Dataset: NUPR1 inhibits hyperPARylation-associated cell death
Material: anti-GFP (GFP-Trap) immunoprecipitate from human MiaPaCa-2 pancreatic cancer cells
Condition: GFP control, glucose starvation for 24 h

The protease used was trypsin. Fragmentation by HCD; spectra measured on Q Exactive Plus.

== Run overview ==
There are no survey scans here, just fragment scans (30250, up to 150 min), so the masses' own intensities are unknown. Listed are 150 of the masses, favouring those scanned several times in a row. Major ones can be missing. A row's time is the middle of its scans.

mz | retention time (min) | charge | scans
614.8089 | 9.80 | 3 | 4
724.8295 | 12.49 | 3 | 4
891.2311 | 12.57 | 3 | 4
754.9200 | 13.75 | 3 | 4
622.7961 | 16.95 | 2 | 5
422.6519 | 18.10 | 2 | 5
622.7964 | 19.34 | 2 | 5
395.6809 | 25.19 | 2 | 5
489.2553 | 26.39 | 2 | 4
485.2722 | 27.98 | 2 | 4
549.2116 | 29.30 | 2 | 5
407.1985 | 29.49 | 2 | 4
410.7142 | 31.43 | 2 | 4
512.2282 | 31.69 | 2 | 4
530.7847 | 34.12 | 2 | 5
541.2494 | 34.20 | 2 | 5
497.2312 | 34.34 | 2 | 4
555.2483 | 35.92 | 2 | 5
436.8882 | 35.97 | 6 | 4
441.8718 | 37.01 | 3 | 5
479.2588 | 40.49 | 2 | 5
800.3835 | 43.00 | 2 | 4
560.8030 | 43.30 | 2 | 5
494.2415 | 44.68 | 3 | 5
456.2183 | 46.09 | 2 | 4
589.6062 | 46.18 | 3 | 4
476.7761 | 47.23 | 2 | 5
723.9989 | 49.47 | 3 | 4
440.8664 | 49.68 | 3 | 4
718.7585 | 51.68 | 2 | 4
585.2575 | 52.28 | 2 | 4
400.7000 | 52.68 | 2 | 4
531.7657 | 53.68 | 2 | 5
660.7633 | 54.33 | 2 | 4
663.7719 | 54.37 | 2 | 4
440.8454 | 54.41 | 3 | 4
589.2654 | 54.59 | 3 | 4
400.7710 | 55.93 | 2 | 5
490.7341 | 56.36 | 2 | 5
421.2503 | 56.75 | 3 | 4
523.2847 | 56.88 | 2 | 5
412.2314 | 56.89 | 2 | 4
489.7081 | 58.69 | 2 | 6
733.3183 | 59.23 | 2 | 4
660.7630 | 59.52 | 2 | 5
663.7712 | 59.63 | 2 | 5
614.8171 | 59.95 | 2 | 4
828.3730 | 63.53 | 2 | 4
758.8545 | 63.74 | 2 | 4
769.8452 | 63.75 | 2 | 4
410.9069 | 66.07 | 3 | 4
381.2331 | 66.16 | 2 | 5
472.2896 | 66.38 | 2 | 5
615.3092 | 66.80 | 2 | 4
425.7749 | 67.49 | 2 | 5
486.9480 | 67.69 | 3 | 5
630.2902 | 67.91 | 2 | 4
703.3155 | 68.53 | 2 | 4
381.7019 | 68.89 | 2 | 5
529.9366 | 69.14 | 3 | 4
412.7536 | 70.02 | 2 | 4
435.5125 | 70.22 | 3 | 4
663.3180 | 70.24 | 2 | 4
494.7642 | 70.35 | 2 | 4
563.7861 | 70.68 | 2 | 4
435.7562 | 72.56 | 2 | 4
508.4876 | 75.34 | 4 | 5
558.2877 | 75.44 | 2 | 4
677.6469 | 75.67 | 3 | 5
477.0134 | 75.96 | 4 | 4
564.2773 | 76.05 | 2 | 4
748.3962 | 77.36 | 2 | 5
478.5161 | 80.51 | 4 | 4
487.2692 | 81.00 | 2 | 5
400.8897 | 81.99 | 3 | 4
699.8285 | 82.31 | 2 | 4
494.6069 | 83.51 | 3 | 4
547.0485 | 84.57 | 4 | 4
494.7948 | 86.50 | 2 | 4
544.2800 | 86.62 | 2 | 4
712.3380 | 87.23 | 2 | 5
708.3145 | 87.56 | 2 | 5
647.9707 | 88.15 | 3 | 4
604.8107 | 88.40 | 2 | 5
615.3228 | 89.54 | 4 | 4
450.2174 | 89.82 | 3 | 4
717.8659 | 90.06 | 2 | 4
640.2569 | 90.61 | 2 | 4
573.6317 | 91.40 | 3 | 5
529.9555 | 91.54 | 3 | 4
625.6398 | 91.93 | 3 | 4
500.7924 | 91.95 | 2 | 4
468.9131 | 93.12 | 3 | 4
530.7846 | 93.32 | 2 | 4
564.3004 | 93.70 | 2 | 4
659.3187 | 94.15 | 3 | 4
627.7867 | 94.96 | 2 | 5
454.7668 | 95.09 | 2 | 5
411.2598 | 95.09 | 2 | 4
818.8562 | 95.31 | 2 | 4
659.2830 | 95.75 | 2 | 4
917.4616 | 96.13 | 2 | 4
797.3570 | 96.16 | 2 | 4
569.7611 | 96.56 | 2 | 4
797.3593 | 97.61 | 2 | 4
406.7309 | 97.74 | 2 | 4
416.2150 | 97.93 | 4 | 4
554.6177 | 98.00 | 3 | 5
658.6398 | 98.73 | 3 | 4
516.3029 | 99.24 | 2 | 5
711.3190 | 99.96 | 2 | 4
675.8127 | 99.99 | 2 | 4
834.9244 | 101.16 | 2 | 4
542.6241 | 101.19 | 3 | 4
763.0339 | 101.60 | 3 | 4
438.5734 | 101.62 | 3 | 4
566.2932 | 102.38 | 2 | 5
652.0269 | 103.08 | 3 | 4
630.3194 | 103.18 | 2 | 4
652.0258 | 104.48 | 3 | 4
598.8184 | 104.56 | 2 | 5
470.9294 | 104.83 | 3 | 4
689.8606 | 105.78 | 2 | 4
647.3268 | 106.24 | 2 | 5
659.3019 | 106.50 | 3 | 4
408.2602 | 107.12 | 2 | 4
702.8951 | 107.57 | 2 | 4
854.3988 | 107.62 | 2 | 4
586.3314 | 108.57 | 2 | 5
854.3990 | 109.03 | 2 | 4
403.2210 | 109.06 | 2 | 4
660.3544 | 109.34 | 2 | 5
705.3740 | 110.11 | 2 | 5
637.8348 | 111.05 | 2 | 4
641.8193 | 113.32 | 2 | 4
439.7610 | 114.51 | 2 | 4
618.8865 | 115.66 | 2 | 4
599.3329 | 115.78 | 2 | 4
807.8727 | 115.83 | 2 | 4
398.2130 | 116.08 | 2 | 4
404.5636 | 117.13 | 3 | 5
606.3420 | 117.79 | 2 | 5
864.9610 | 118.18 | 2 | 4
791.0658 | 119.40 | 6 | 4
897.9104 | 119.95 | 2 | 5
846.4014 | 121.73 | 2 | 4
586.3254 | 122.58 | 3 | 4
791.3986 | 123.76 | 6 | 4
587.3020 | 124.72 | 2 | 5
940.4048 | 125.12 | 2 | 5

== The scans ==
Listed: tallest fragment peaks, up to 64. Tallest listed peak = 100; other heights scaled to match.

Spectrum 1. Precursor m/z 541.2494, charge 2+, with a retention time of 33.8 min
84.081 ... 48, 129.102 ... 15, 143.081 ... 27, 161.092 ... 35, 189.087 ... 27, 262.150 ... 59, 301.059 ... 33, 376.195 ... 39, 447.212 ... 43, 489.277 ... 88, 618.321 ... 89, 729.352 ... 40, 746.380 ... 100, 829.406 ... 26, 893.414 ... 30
Candidate sequences:
1. STM(+15.99)QELNSR, 99%
Identified fragments: y2 +SR (262.150); y3 +N (376.195); y4 +L (489.277); y5 +E (618.321); y6 +Q (746.380); y7 +M(+15.99) (893.414); y7^2 (447.212); b2 +ST (189.087); y6-17 (729.352); a2 (161.092)

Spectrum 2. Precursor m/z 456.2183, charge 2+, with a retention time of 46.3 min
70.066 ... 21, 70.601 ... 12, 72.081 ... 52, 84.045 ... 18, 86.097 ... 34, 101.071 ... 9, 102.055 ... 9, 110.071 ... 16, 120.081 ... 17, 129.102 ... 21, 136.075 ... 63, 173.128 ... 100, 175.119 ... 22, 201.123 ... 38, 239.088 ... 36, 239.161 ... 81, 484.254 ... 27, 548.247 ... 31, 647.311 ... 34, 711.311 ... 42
Candidate sequences:
1. TVYPM(+15.99)ER, 95%
Identified fragments: y1 +R (175.119); y4 +PM(+15.99)E (548.247); y5 +Y (711.311); b2 +TV (201.123); y4-64 (484.254); y5-64 (647.311); a2 (173.128); imm(P) (70.066); imm(V) (72.081); imm(E-18) (84.045); imm(E) (102.055); imm(Y) (136.075)

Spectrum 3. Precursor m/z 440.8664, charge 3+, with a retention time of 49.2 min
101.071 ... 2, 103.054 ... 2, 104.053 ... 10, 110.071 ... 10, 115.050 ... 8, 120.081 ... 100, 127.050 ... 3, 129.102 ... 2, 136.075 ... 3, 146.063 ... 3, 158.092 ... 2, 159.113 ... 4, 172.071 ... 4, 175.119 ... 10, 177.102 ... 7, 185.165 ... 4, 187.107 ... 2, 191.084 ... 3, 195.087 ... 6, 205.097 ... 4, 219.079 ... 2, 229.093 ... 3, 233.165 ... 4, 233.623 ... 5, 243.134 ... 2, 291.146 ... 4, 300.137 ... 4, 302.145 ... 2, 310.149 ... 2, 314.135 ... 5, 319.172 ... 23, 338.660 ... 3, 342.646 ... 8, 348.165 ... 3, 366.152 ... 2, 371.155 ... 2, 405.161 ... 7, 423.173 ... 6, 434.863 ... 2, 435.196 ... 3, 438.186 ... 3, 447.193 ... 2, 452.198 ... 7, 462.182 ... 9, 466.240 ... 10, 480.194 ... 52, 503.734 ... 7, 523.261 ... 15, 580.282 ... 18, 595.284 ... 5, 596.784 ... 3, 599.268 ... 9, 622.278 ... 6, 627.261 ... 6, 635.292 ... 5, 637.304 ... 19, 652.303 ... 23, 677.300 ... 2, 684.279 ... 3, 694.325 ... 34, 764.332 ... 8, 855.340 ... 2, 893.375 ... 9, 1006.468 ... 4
Candidate sequences:
1. HGGGGGGFGGGGFGSR, 99%
Identified fragments: y1 +R (175.119); y3 +GS (319.172); y4 +F (466.240); y4^2 (233.623); y5 +G (523.261); y6 +G (580.282); y7 +G (637.304); y8 +G (694.325); b2 +HG (195.087); b5 +GGG (366.152); b6 +G (423.173); b7 +G (480.194); b8 +F (627.261); b8^2 (314.135); b9 +G (684.279); b9^2 (342.646); b10^2 +G (371.155); b12 +GG (855.340); y1-17 (158.092); y3-17 (302.145); y7-18^2 (310.149); y8-17 (677.300); y8-18^2 (338.660); b4-18^2 (146.063); b6-18 (405.161); b7-18 (462.182); a7 (452.198); a8 (599.268); p-18^3 (434.863); internal GG (115.050); internal GGG (172.071); internal GF-28 (177.102); internal GF (205.097); internal GGGG (229.093); imm(H) (110.071); imm(F) (120.081); p-18^3 isotope (435.196)

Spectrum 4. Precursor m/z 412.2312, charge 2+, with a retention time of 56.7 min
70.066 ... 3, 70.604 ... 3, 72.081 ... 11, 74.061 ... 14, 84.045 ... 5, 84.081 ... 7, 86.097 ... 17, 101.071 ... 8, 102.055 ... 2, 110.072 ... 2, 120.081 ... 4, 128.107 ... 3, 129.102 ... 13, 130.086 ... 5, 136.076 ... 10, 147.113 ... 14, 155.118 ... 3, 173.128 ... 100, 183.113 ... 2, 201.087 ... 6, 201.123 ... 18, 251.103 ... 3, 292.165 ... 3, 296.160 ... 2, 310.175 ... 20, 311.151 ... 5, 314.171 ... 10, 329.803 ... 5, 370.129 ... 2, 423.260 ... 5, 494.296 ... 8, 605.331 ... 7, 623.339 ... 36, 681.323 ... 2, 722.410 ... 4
Candidate sequences:
1. TVEALYK, 99%
Identified fragments: y1 +K (147.113); y2 +Y (310.175); y3 +L (423.260); y4 +A (494.296); y5 +E (623.339); y6 +V (722.410); b2 +TV (201.123); y1-18 (129.102); y1-17 (130.086); y2-18 (292.165); y5-18 (605.331); b2-18 (183.113); a1 (74.061); a2 (173.128); internal EA (201.087); internal EAL-18 (296.160); internal EAL (314.171); imm(V) (72.081); imm(E-18) (84.045); imm(K-17) (84.081); imm(L/I) (86.097); imm(E) (102.055); imm(Y) (136.076)

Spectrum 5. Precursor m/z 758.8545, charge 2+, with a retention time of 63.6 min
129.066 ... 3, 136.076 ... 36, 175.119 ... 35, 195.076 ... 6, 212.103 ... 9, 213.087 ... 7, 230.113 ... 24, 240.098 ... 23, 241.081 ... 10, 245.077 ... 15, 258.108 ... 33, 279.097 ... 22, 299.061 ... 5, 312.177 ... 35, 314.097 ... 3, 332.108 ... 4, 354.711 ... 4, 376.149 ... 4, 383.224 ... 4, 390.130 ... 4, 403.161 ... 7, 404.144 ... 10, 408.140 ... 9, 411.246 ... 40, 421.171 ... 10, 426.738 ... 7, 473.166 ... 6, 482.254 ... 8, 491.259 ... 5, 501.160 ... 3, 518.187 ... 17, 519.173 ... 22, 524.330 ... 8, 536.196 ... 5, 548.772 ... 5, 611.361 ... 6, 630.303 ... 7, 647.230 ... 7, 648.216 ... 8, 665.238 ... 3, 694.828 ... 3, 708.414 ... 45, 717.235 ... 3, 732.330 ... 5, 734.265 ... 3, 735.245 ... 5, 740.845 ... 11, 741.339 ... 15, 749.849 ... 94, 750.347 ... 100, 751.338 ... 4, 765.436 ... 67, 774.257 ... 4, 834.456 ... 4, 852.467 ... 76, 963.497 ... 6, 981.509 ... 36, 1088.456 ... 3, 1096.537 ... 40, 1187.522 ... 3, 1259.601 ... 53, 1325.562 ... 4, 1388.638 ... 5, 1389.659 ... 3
Candidate sequences:
1. QEYDESGPSIVHR, 99%
Identified fragments: y1 +R (175.119); y2 +H (312.177); y3 +V (411.246); y4 +I (524.330); y5 +S (611.361); y6 +P (708.414); y6^2 (354.711); y7 +G (765.436); y7^2 (383.224); y8 +S (852.467); y8^2 (426.738); y9 +E (981.509); y9^2 (491.259); y10 +D (1096.537); y10^2 (548.772); y11 +Y (1259.601); y11^2 (630.303); y12 +E (1388.638); y12^2 (694.828); b2 +QE (258.108); b3 +Y (421.171); b4 +D (536.196); b5 +E (665.238); y8-18 (834.456); y9-18 (963.497); y9-18^2 (482.254); b2-18 (240.098); b2-17 (241.081); b3-18 (403.161); b3-17 (404.144); b4-18 (518.187); b4-17 (519.173); b5-18 (647.230); b5-17 (648.216); b6-18 (734.265); b6-17 (735.245); b10-18 (1088.456); b11-18 (1187.522); b12-17 (1325.562); a2 (230.113); p-18^2 (749.849); p-17^2 (750.347); internal DE (245.077); internal YD (279.097); internal DES-18 (314.097); internal DES (332.108); internal EYD-18 (390.130); internal EYD (408.140); imm(Y) (136.076)

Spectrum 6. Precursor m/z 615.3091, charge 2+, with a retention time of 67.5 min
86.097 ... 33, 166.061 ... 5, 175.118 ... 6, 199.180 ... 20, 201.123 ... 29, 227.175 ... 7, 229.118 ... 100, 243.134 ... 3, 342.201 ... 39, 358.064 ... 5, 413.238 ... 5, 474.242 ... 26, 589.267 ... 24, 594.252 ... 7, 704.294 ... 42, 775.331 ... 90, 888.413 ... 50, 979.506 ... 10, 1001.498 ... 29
Candidate sequences:
1. VEIIAN(+0.98)DQGNR, 70%
2. VEILAN(+0.98)DQGNR, 30%
These differ only by I and L, which have the same mass.
Identified fragments under the best match: y1 +R (175.118); y4 +QGN (474.242); y5 +D (589.267); y6 +N(+0.98) (704.294); y7 +A (775.331); y8 +I (888.413); y9 +I (1001.498); b2 +VE (229.118); b3 +I (342.201); a2 (201.123); internal II-28 (199.180); internal II (227.175); internal EI (243.134); internal IIAN(+0.98) (413.238); imm(L/I) (86.097)

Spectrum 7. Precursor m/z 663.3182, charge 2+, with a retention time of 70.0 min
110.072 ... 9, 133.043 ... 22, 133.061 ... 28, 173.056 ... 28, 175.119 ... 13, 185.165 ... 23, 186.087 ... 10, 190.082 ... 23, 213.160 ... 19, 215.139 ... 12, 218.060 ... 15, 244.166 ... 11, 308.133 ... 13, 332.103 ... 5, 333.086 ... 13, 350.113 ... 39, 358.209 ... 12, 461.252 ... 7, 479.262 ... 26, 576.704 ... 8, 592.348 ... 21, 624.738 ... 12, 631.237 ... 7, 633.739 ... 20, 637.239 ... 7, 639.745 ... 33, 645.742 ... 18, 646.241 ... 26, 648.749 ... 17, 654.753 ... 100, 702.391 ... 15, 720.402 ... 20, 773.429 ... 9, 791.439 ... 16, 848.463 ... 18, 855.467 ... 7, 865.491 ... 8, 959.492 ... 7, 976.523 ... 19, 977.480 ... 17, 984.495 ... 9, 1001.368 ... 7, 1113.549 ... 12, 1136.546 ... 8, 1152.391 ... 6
Candidate sequences:
1. EIVHIQAGQC(+57.02)GN, 50%
2. EIVHLQAGQC(+57.02)GN, 50%
These differ only by I and L, which have the same mass.
Identified fragments under the best match: y1 +N (133.061); y2 +G (190.082); y3 +C(+57.02) (350.113); b4 (479.262); b5 +I (592.348); b6 +Q (720.402); b7 +A (791.439); b8 +G (848.463); b9 +Q (976.523); b10 +C(+57.02) (1136.546); y2-17 (173.056); y3-18 (332.103); y3-17 (333.086); b4-18 (461.252); b6-18 (702.391); b7-18 (773.429); b9-17 (959.492); a2 (215.139); internal IV-28 (185.165); internal GQ (186.087); internal IV (213.160); internal C(+57.02)G (218.060); imm(H) (110.072); imm(C(cam)) (133.043)

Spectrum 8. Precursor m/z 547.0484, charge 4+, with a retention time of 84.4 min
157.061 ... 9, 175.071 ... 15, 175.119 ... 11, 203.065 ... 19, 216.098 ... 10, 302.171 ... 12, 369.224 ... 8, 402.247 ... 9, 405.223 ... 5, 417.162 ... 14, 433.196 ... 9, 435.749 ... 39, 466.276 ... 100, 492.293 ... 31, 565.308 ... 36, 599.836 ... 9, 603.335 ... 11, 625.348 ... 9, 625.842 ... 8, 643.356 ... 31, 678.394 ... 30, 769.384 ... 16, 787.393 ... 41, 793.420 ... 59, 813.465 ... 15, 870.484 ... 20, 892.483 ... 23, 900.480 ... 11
Candidate sequences:
1. KLASQGDSISSQLGPIHPPPR, 99%
Identified fragments: y1 +R (175.119); y3 +PP (369.224); y4 +P (466.276); y5 +H (603.335); y5^2 (302.171); y7 +PI (813.465); y8 +G (870.484); y8^2 (435.749); y9^2 +L (492.293); y11^2 +SQ (599.836); y12^2 +S (643.356); b8 (787.393); b9 +I (900.480); b8-18 (769.384); internal SS-18 (157.061); internal SS (175.071); internal DS (203.065); internal SQ (216.098); internal GPIH (405.223)

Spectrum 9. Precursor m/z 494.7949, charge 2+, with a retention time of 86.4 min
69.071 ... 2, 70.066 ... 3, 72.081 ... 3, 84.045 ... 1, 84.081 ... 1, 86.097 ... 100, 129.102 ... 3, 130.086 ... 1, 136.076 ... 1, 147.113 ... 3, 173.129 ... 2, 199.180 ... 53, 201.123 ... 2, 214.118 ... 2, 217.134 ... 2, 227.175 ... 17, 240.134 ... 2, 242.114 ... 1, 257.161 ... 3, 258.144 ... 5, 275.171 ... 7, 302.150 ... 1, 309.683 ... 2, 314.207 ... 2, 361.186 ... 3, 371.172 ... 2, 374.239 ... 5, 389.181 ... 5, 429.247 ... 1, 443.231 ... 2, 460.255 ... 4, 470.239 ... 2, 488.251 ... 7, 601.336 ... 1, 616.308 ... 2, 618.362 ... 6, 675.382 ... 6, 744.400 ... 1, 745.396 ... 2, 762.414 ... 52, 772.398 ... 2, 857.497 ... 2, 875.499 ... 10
Candidate sequences:
1. ILSGPFVQK, 99%
Identified fragments: y1 +K (147.113); y2 +Q (275.171); y3 +V (374.239); y5 +PF (618.362); y5^2 (309.683); y6 +G (675.382); y7 +S (762.414); y8 +L (875.499); b2 +IL (227.175); b3 +S (314.207); y1-18 (129.102); y1-17 (130.086); y2-18 (257.161); y2-17 (258.144); y5-17 (601.336); y7-18 (744.400); y8-18^2 (429.247); a2 (199.180); internal LS-28 (173.129); internal LS (201.123); internal SGP (242.114); internal GPF (302.150); internal SGPF (389.181); imm(P) (70.066); imm(V) (72.081); imm(Q-17) (84.045); imm(K-17) (84.081); imm(L/I) (86.097)

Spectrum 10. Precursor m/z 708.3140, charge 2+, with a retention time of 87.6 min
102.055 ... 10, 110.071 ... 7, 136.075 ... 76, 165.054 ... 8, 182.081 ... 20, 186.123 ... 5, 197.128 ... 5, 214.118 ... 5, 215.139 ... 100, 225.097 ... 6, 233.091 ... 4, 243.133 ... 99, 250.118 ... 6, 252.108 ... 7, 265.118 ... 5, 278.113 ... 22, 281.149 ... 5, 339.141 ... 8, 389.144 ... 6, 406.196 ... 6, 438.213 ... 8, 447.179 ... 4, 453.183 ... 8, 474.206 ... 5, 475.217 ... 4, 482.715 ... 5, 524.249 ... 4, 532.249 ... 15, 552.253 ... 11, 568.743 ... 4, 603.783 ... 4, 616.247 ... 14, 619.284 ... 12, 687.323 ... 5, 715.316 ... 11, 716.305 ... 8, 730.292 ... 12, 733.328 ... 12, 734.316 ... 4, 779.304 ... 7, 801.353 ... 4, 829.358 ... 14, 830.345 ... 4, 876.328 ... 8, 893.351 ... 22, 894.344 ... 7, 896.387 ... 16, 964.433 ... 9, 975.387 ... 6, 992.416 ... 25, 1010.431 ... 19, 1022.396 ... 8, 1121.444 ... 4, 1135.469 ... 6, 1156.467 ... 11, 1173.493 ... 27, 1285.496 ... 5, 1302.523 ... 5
Candidate sequences:
1. LEYNYNSHNVY, 99%
Identified fragments: y1 +Y (182.081); y2 +V (281.149); y4 +HN (532.249); y5 +S (619.284); y6 +N (733.328); y7 +Y (896.387); y8 +N (1010.431); y9 +Y (1173.493); b2 +LE (243.133); b3 +Y (406.196); b9 (1135.469); y6-18 (715.316); y8-18 (992.416); y9-17 (1156.467); a2 (215.139); internal NV-28 (186.123); internal NV (214.118); internal SH (225.097); internal YN-28 (250.118); internal HN (252.108); internal YN (278.113); internal NSH (339.141); internal NSHN (453.183); imm(E) (102.055); imm(H) (110.071); imm(Y) (136.075)

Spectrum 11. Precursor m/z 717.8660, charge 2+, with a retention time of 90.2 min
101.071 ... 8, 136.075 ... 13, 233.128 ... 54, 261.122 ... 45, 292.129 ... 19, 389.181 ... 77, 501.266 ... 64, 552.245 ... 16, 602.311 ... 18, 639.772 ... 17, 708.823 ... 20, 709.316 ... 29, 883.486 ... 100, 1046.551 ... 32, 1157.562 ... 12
Candidate sequences:
1. PYQYPALTPEQK, 90%
Identified fragments: y4 (501.266); y5 +T (602.311); y8 +PAL (883.486); y9 +Y (1046.551); b2 +PY (261.122); b3 +Q (389.181); b4 +Y (552.245); a2 (233.128); internal YQ (292.129); imm(Q) (101.071); imm(Y) (136.075)

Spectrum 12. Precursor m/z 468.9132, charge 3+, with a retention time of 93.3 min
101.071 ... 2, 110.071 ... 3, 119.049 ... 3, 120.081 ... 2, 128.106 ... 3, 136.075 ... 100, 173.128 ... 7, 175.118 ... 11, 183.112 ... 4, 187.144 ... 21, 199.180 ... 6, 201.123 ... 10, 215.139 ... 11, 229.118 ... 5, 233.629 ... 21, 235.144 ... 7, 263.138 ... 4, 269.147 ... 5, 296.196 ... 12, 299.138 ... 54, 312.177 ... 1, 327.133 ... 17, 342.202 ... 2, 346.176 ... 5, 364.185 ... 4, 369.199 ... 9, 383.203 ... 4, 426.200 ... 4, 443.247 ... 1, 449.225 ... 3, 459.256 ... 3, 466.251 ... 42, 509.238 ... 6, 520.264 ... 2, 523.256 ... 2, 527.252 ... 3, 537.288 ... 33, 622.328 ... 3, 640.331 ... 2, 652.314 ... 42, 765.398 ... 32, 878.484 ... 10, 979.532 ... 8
Candidate sequences:
1. YYVTIIDAPGHR, 99%
Identified fragments: y1 +R (175.118); y2 +H (312.177); y3 +G (369.199); y4 +P (466.251); y4^2 (233.629); y5 +A (537.288); y5^2 (269.147); y6 +D (652.314); y7 +I (765.398); y7^2 (383.203); y8 +I (878.484); y9 +T (979.532); b2 +YY (327.133); b3 +V (426.200); b4 +T (527.252); b5 +I (640.331); y4-17 (449.225); y5-17 (520.264); b4-18 (509.238); b5-18 (622.328); a2 (299.138); internal VT-28 (173.128); internal VT-18 (183.112); internal TI-28 (187.144); internal VT (201.123); internal TI (215.139); internal ID (229.118); internal YV-28 (235.144); internal YV (263.138); internal IID (342.202); internal YVT-18 (346.176); internal YVT (364.185); internal TIID (443.247); imm(H) (110.071); imm(Y) (136.075)

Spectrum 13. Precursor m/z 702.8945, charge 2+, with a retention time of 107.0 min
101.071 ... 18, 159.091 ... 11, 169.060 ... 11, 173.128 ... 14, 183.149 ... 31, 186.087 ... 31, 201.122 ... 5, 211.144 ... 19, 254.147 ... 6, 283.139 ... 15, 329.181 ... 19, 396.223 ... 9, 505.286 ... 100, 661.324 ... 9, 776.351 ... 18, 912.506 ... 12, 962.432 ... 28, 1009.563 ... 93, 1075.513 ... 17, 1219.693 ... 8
Candidate sequences:
1. GQPLPPDLLQQAK, 90%
Identified fragments: y8 (912.506); y9 +P (1009.563); y9^2 (505.286); y11 +PL (1219.693); b2 +GQ (186.087); b3 +P (283.139); b4 +L (396.223); y2-17 (201.122); y3-17 (329.181); b2-17 (169.060); internal PL-28 (183.149); internal PL (211.144); imm(Q) (101.071)

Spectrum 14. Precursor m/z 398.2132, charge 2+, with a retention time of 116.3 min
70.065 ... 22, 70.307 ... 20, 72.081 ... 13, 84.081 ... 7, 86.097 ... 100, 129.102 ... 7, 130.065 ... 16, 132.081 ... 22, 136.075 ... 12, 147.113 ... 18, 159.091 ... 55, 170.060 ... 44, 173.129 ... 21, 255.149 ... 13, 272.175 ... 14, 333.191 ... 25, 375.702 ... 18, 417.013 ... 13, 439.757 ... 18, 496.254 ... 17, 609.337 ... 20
Candidate sequences:
1. KGNAFMK, 90%
Identified fragments: y1 +K (147.113); y4 +AFM (496.254); y1-18 (129.102); a3 (272.175); imm(K-17) (84.081)

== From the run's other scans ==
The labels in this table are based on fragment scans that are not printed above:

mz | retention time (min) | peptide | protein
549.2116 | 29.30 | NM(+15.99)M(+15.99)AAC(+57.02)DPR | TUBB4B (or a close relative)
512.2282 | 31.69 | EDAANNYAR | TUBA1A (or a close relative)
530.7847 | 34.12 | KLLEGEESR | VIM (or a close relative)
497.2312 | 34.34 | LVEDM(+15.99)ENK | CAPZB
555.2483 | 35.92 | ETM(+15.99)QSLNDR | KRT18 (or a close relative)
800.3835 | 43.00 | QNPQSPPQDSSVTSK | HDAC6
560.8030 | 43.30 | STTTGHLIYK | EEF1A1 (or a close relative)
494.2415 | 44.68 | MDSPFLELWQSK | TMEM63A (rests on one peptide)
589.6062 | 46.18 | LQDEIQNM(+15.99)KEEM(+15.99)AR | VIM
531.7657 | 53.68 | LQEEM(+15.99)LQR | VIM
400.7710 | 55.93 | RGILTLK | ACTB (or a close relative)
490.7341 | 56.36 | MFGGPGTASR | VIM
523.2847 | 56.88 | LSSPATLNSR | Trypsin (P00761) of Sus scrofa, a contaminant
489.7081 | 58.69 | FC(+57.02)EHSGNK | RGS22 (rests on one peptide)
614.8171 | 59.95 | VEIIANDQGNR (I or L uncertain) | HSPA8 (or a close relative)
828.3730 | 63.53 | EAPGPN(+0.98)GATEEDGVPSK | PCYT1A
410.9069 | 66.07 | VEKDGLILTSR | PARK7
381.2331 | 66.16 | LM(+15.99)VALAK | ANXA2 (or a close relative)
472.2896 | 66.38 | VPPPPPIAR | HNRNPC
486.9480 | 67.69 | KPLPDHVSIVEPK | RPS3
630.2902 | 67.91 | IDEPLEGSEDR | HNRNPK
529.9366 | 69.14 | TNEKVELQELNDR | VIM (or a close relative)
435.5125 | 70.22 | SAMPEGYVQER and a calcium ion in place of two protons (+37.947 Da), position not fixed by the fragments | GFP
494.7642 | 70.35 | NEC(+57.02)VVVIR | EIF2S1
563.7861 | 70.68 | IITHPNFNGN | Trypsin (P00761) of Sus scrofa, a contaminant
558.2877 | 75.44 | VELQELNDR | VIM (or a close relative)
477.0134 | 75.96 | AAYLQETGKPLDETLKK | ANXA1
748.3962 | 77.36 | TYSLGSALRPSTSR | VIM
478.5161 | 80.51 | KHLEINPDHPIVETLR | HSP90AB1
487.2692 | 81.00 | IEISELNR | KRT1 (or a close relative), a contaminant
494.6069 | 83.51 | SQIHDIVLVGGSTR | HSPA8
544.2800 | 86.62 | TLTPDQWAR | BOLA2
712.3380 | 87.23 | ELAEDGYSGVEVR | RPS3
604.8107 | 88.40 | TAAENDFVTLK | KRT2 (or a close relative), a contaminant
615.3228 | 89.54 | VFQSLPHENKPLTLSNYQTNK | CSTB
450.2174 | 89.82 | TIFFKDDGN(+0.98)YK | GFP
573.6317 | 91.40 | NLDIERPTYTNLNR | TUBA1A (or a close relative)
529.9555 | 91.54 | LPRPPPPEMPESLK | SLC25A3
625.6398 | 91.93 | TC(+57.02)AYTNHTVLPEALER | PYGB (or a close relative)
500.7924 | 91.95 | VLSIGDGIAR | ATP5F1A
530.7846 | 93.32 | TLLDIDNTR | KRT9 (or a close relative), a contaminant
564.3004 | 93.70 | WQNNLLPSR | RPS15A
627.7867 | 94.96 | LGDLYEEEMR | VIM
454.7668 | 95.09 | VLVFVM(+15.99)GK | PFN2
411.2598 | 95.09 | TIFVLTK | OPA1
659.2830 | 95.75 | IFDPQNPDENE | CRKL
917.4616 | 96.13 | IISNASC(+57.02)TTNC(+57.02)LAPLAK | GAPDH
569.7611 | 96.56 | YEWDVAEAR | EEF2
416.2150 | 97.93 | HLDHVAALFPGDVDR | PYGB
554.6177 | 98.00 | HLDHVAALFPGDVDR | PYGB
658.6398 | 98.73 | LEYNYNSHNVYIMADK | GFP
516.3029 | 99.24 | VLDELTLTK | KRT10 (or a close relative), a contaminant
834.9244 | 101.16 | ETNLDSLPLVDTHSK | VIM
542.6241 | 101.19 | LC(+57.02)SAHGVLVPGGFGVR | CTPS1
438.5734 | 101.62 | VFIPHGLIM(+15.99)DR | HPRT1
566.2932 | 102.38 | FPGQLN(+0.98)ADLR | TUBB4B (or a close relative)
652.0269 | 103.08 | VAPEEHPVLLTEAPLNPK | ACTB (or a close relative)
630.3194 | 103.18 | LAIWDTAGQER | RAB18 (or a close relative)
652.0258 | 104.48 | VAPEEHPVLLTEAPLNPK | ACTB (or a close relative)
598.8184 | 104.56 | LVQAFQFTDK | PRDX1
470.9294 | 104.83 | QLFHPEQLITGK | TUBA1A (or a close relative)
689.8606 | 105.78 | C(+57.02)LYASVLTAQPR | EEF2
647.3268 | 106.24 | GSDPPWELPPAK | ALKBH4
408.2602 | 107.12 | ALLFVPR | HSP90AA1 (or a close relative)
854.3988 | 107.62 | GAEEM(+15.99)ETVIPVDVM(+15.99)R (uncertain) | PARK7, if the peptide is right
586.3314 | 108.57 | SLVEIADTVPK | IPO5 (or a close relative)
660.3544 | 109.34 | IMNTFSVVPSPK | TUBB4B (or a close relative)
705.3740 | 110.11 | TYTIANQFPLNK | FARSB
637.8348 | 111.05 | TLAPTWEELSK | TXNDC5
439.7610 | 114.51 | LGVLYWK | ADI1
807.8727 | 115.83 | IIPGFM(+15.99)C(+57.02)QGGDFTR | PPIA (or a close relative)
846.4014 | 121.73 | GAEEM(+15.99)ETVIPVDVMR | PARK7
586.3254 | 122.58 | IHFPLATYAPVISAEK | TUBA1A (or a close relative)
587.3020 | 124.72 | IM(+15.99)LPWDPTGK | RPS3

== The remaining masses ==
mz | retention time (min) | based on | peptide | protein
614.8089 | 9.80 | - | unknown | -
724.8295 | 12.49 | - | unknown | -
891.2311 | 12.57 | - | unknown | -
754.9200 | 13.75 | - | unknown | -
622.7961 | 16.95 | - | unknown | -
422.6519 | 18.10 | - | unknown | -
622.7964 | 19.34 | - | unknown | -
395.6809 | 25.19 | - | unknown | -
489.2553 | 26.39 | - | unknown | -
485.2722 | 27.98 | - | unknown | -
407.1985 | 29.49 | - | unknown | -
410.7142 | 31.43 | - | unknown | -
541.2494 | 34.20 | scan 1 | STM(+15.99)QELNSR | KRT9 (or a close relative), a contaminant
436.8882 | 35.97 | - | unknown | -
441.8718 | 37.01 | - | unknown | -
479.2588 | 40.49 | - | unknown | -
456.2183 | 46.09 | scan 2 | TVYPM(+15.99)ER | LIMA1 (or a close relative)
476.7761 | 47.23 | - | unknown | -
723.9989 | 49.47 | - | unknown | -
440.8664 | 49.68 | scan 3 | HGGGGGGFGGGGFGSR | KRT2 (or a close relative), a contaminant
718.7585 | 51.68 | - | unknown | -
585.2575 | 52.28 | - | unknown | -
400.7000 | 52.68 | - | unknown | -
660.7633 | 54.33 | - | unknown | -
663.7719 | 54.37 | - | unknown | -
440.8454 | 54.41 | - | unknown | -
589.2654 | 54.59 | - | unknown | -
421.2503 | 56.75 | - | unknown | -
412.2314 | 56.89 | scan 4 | TVEALYK | SLC25A3
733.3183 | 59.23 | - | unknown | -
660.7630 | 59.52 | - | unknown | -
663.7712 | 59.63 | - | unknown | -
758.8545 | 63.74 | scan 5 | QEYDESGPSIVHR | ACTB (or a close relative)
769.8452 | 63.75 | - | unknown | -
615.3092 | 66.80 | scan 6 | VEIIAN(+0.98)DQGNR (I or L uncertain) | HSPA8 (or a close relative)
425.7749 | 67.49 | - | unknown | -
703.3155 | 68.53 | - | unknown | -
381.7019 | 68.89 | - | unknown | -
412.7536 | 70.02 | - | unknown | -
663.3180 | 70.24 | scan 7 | EIVHIQAGQC(+57.02)GN (I or L uncertain) | TUBB4B (or a close relative)
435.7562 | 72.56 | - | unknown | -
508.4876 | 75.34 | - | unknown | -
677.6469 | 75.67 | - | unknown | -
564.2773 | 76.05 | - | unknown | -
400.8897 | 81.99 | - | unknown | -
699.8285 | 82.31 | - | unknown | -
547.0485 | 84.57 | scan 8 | KLASQGDSISSQLGPIHPPPR | KHSRP
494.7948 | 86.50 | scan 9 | ILSGPFVQK | GART
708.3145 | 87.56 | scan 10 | LEYNYNSHNVY | GFP
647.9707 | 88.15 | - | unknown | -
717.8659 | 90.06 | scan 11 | PYQYPALTPEQK | ALDOA
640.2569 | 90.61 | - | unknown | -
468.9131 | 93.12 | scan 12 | YYVTIIDAPGHR | EEF1A1 (or a close relative)
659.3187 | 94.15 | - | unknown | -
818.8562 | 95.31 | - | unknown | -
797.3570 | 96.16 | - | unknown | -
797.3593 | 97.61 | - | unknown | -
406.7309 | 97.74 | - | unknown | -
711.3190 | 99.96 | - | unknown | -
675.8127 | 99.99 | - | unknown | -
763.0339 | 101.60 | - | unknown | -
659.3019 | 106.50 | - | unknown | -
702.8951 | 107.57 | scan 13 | GQPLPPDLLQQAK | CAD
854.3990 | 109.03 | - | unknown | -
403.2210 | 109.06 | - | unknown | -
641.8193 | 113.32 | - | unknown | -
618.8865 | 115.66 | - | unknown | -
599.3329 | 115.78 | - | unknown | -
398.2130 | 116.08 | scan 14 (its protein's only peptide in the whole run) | KGNAFMK | IFT172 (rests on one peptide)
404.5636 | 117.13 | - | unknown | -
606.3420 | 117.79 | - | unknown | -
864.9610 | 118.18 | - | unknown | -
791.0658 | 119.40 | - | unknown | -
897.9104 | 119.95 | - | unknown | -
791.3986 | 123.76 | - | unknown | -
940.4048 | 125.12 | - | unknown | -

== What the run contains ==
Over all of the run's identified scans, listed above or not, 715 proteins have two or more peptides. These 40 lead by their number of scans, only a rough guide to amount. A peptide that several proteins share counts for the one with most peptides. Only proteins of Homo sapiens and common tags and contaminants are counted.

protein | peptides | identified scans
Green fluorescent protein (GFP, P42212, Aequorea victoria) | 18 | 271
Actin, cytoplasmic 1 (ACTB, P60709) (or a close relative) | 24 | 247
Vimentin (VIM, P08670) | 44 | 188
Tubulin beta-4B chain (TUBB4B, P68371) | 17 | 119
Heat shock cognate 71 kDa protein (HSPA8, P11142) | 32 | 93
Glycogen phosphorylase, brain form (PYGB, P11216) | 36 | 90
Trypsin (P00761, Sus scrofa), a common contaminant | 9 | 88
Peroxiredoxin-1 (PRDX1, Q06830) | 17 | 82
Fatty acid synthase (FASN, P49327) | 43 | 80
Keratin, type II cytoskeletal 1 (KRT1, P04264), a common contaminant | 31 | 72
Keratin, type II cytoskeletal 8 (KRT8, P05787) | 20 | 62
Elongation factor 2 (EEF2, P13639) | 26 | 58
Keratin, type I cytoskeletal 10 (KRT10, P13645), a common contaminant | 25 | 58
Tubulin alpha-1A chain (TUBA1A, Q71U36) (or a close relative) | 16 | 57
Albumin (ALB, P02769, Bos taurus), a common contaminant | 32 | 55
Heat shock protein HSP 90-beta (HSP90AB1, P08238) | 28 | 53
Dynamin-like GTPase OPA1, mitochondrial (OPA1, O60313) | 31 | 52
Trifunctional purine biosynthetic protein adenosine-3 (GART, P22102) | 26 | 47
Stress-70 protein, mitochondrial (HSPA9, P38646) | 25 | 45
Plectin (PLEC, Q15149) | 40 | 42
Annexin A2 (ANXA2, P07355) | 19 | 42
Elongation factor 1-alpha 1 (EEF1A1, P68104) (or a close relative) | 15 | 40
Multifunctional protein CAD (CAD, P27708) | 28 | 39
Phenylalanine--tRNA ligase beta subunit (FARSB, Q9NSD9) | 21 | 38
F-actin-capping protein subunit beta (CAPZB, P47756) | 15 | 36
LIM domain and actin-binding protein 1 (LIMA1, Q9UHB6) | 23 | 35
Keratin, type I cytoskeletal 18 (KRT18, P05783) | 19 | 35
Protein deacetylase HDAC6 (HDAC6, Q9UBN7) | 16 | 35
Keratin, type I cytoskeletal 9 (KRT9, P35527), a common contaminant | 17 | 34
CTP synthase 1 (CTPS1, P17812) | 21 | 33
Annexin A1 (ANXA1, P04083) | 15 | 33
Aspartyl aminopeptidase (DNPEP, Q9ULA0) | 13 | 33
Endoplasmic reticulum chaperone BiP (HSPA5, P11021) | 23 | 32
ATP-dependent RNA helicase DDX3X (DDX3X, O00571) | 19 | 32
Keratin, type II cytoskeletal 2 epidermal (KRT2, P35908), a common contaminant | 18 | 31
Amyloid protein-binding protein 2 (APPBP2, Q92624) | 16 | 29
DNA-dependent protein kinase catalytic subunit (PRKDC, P78527) | 25 | 26
Neuroblast differentiation-associated protein AHNAK (AHNAK, Q09666) | 21 | 26
Prelamin-A/C (LMNA, P02545) | 20 | 25
Microtubule-associated protein 4 (MAP4, P27816) | 20 | 25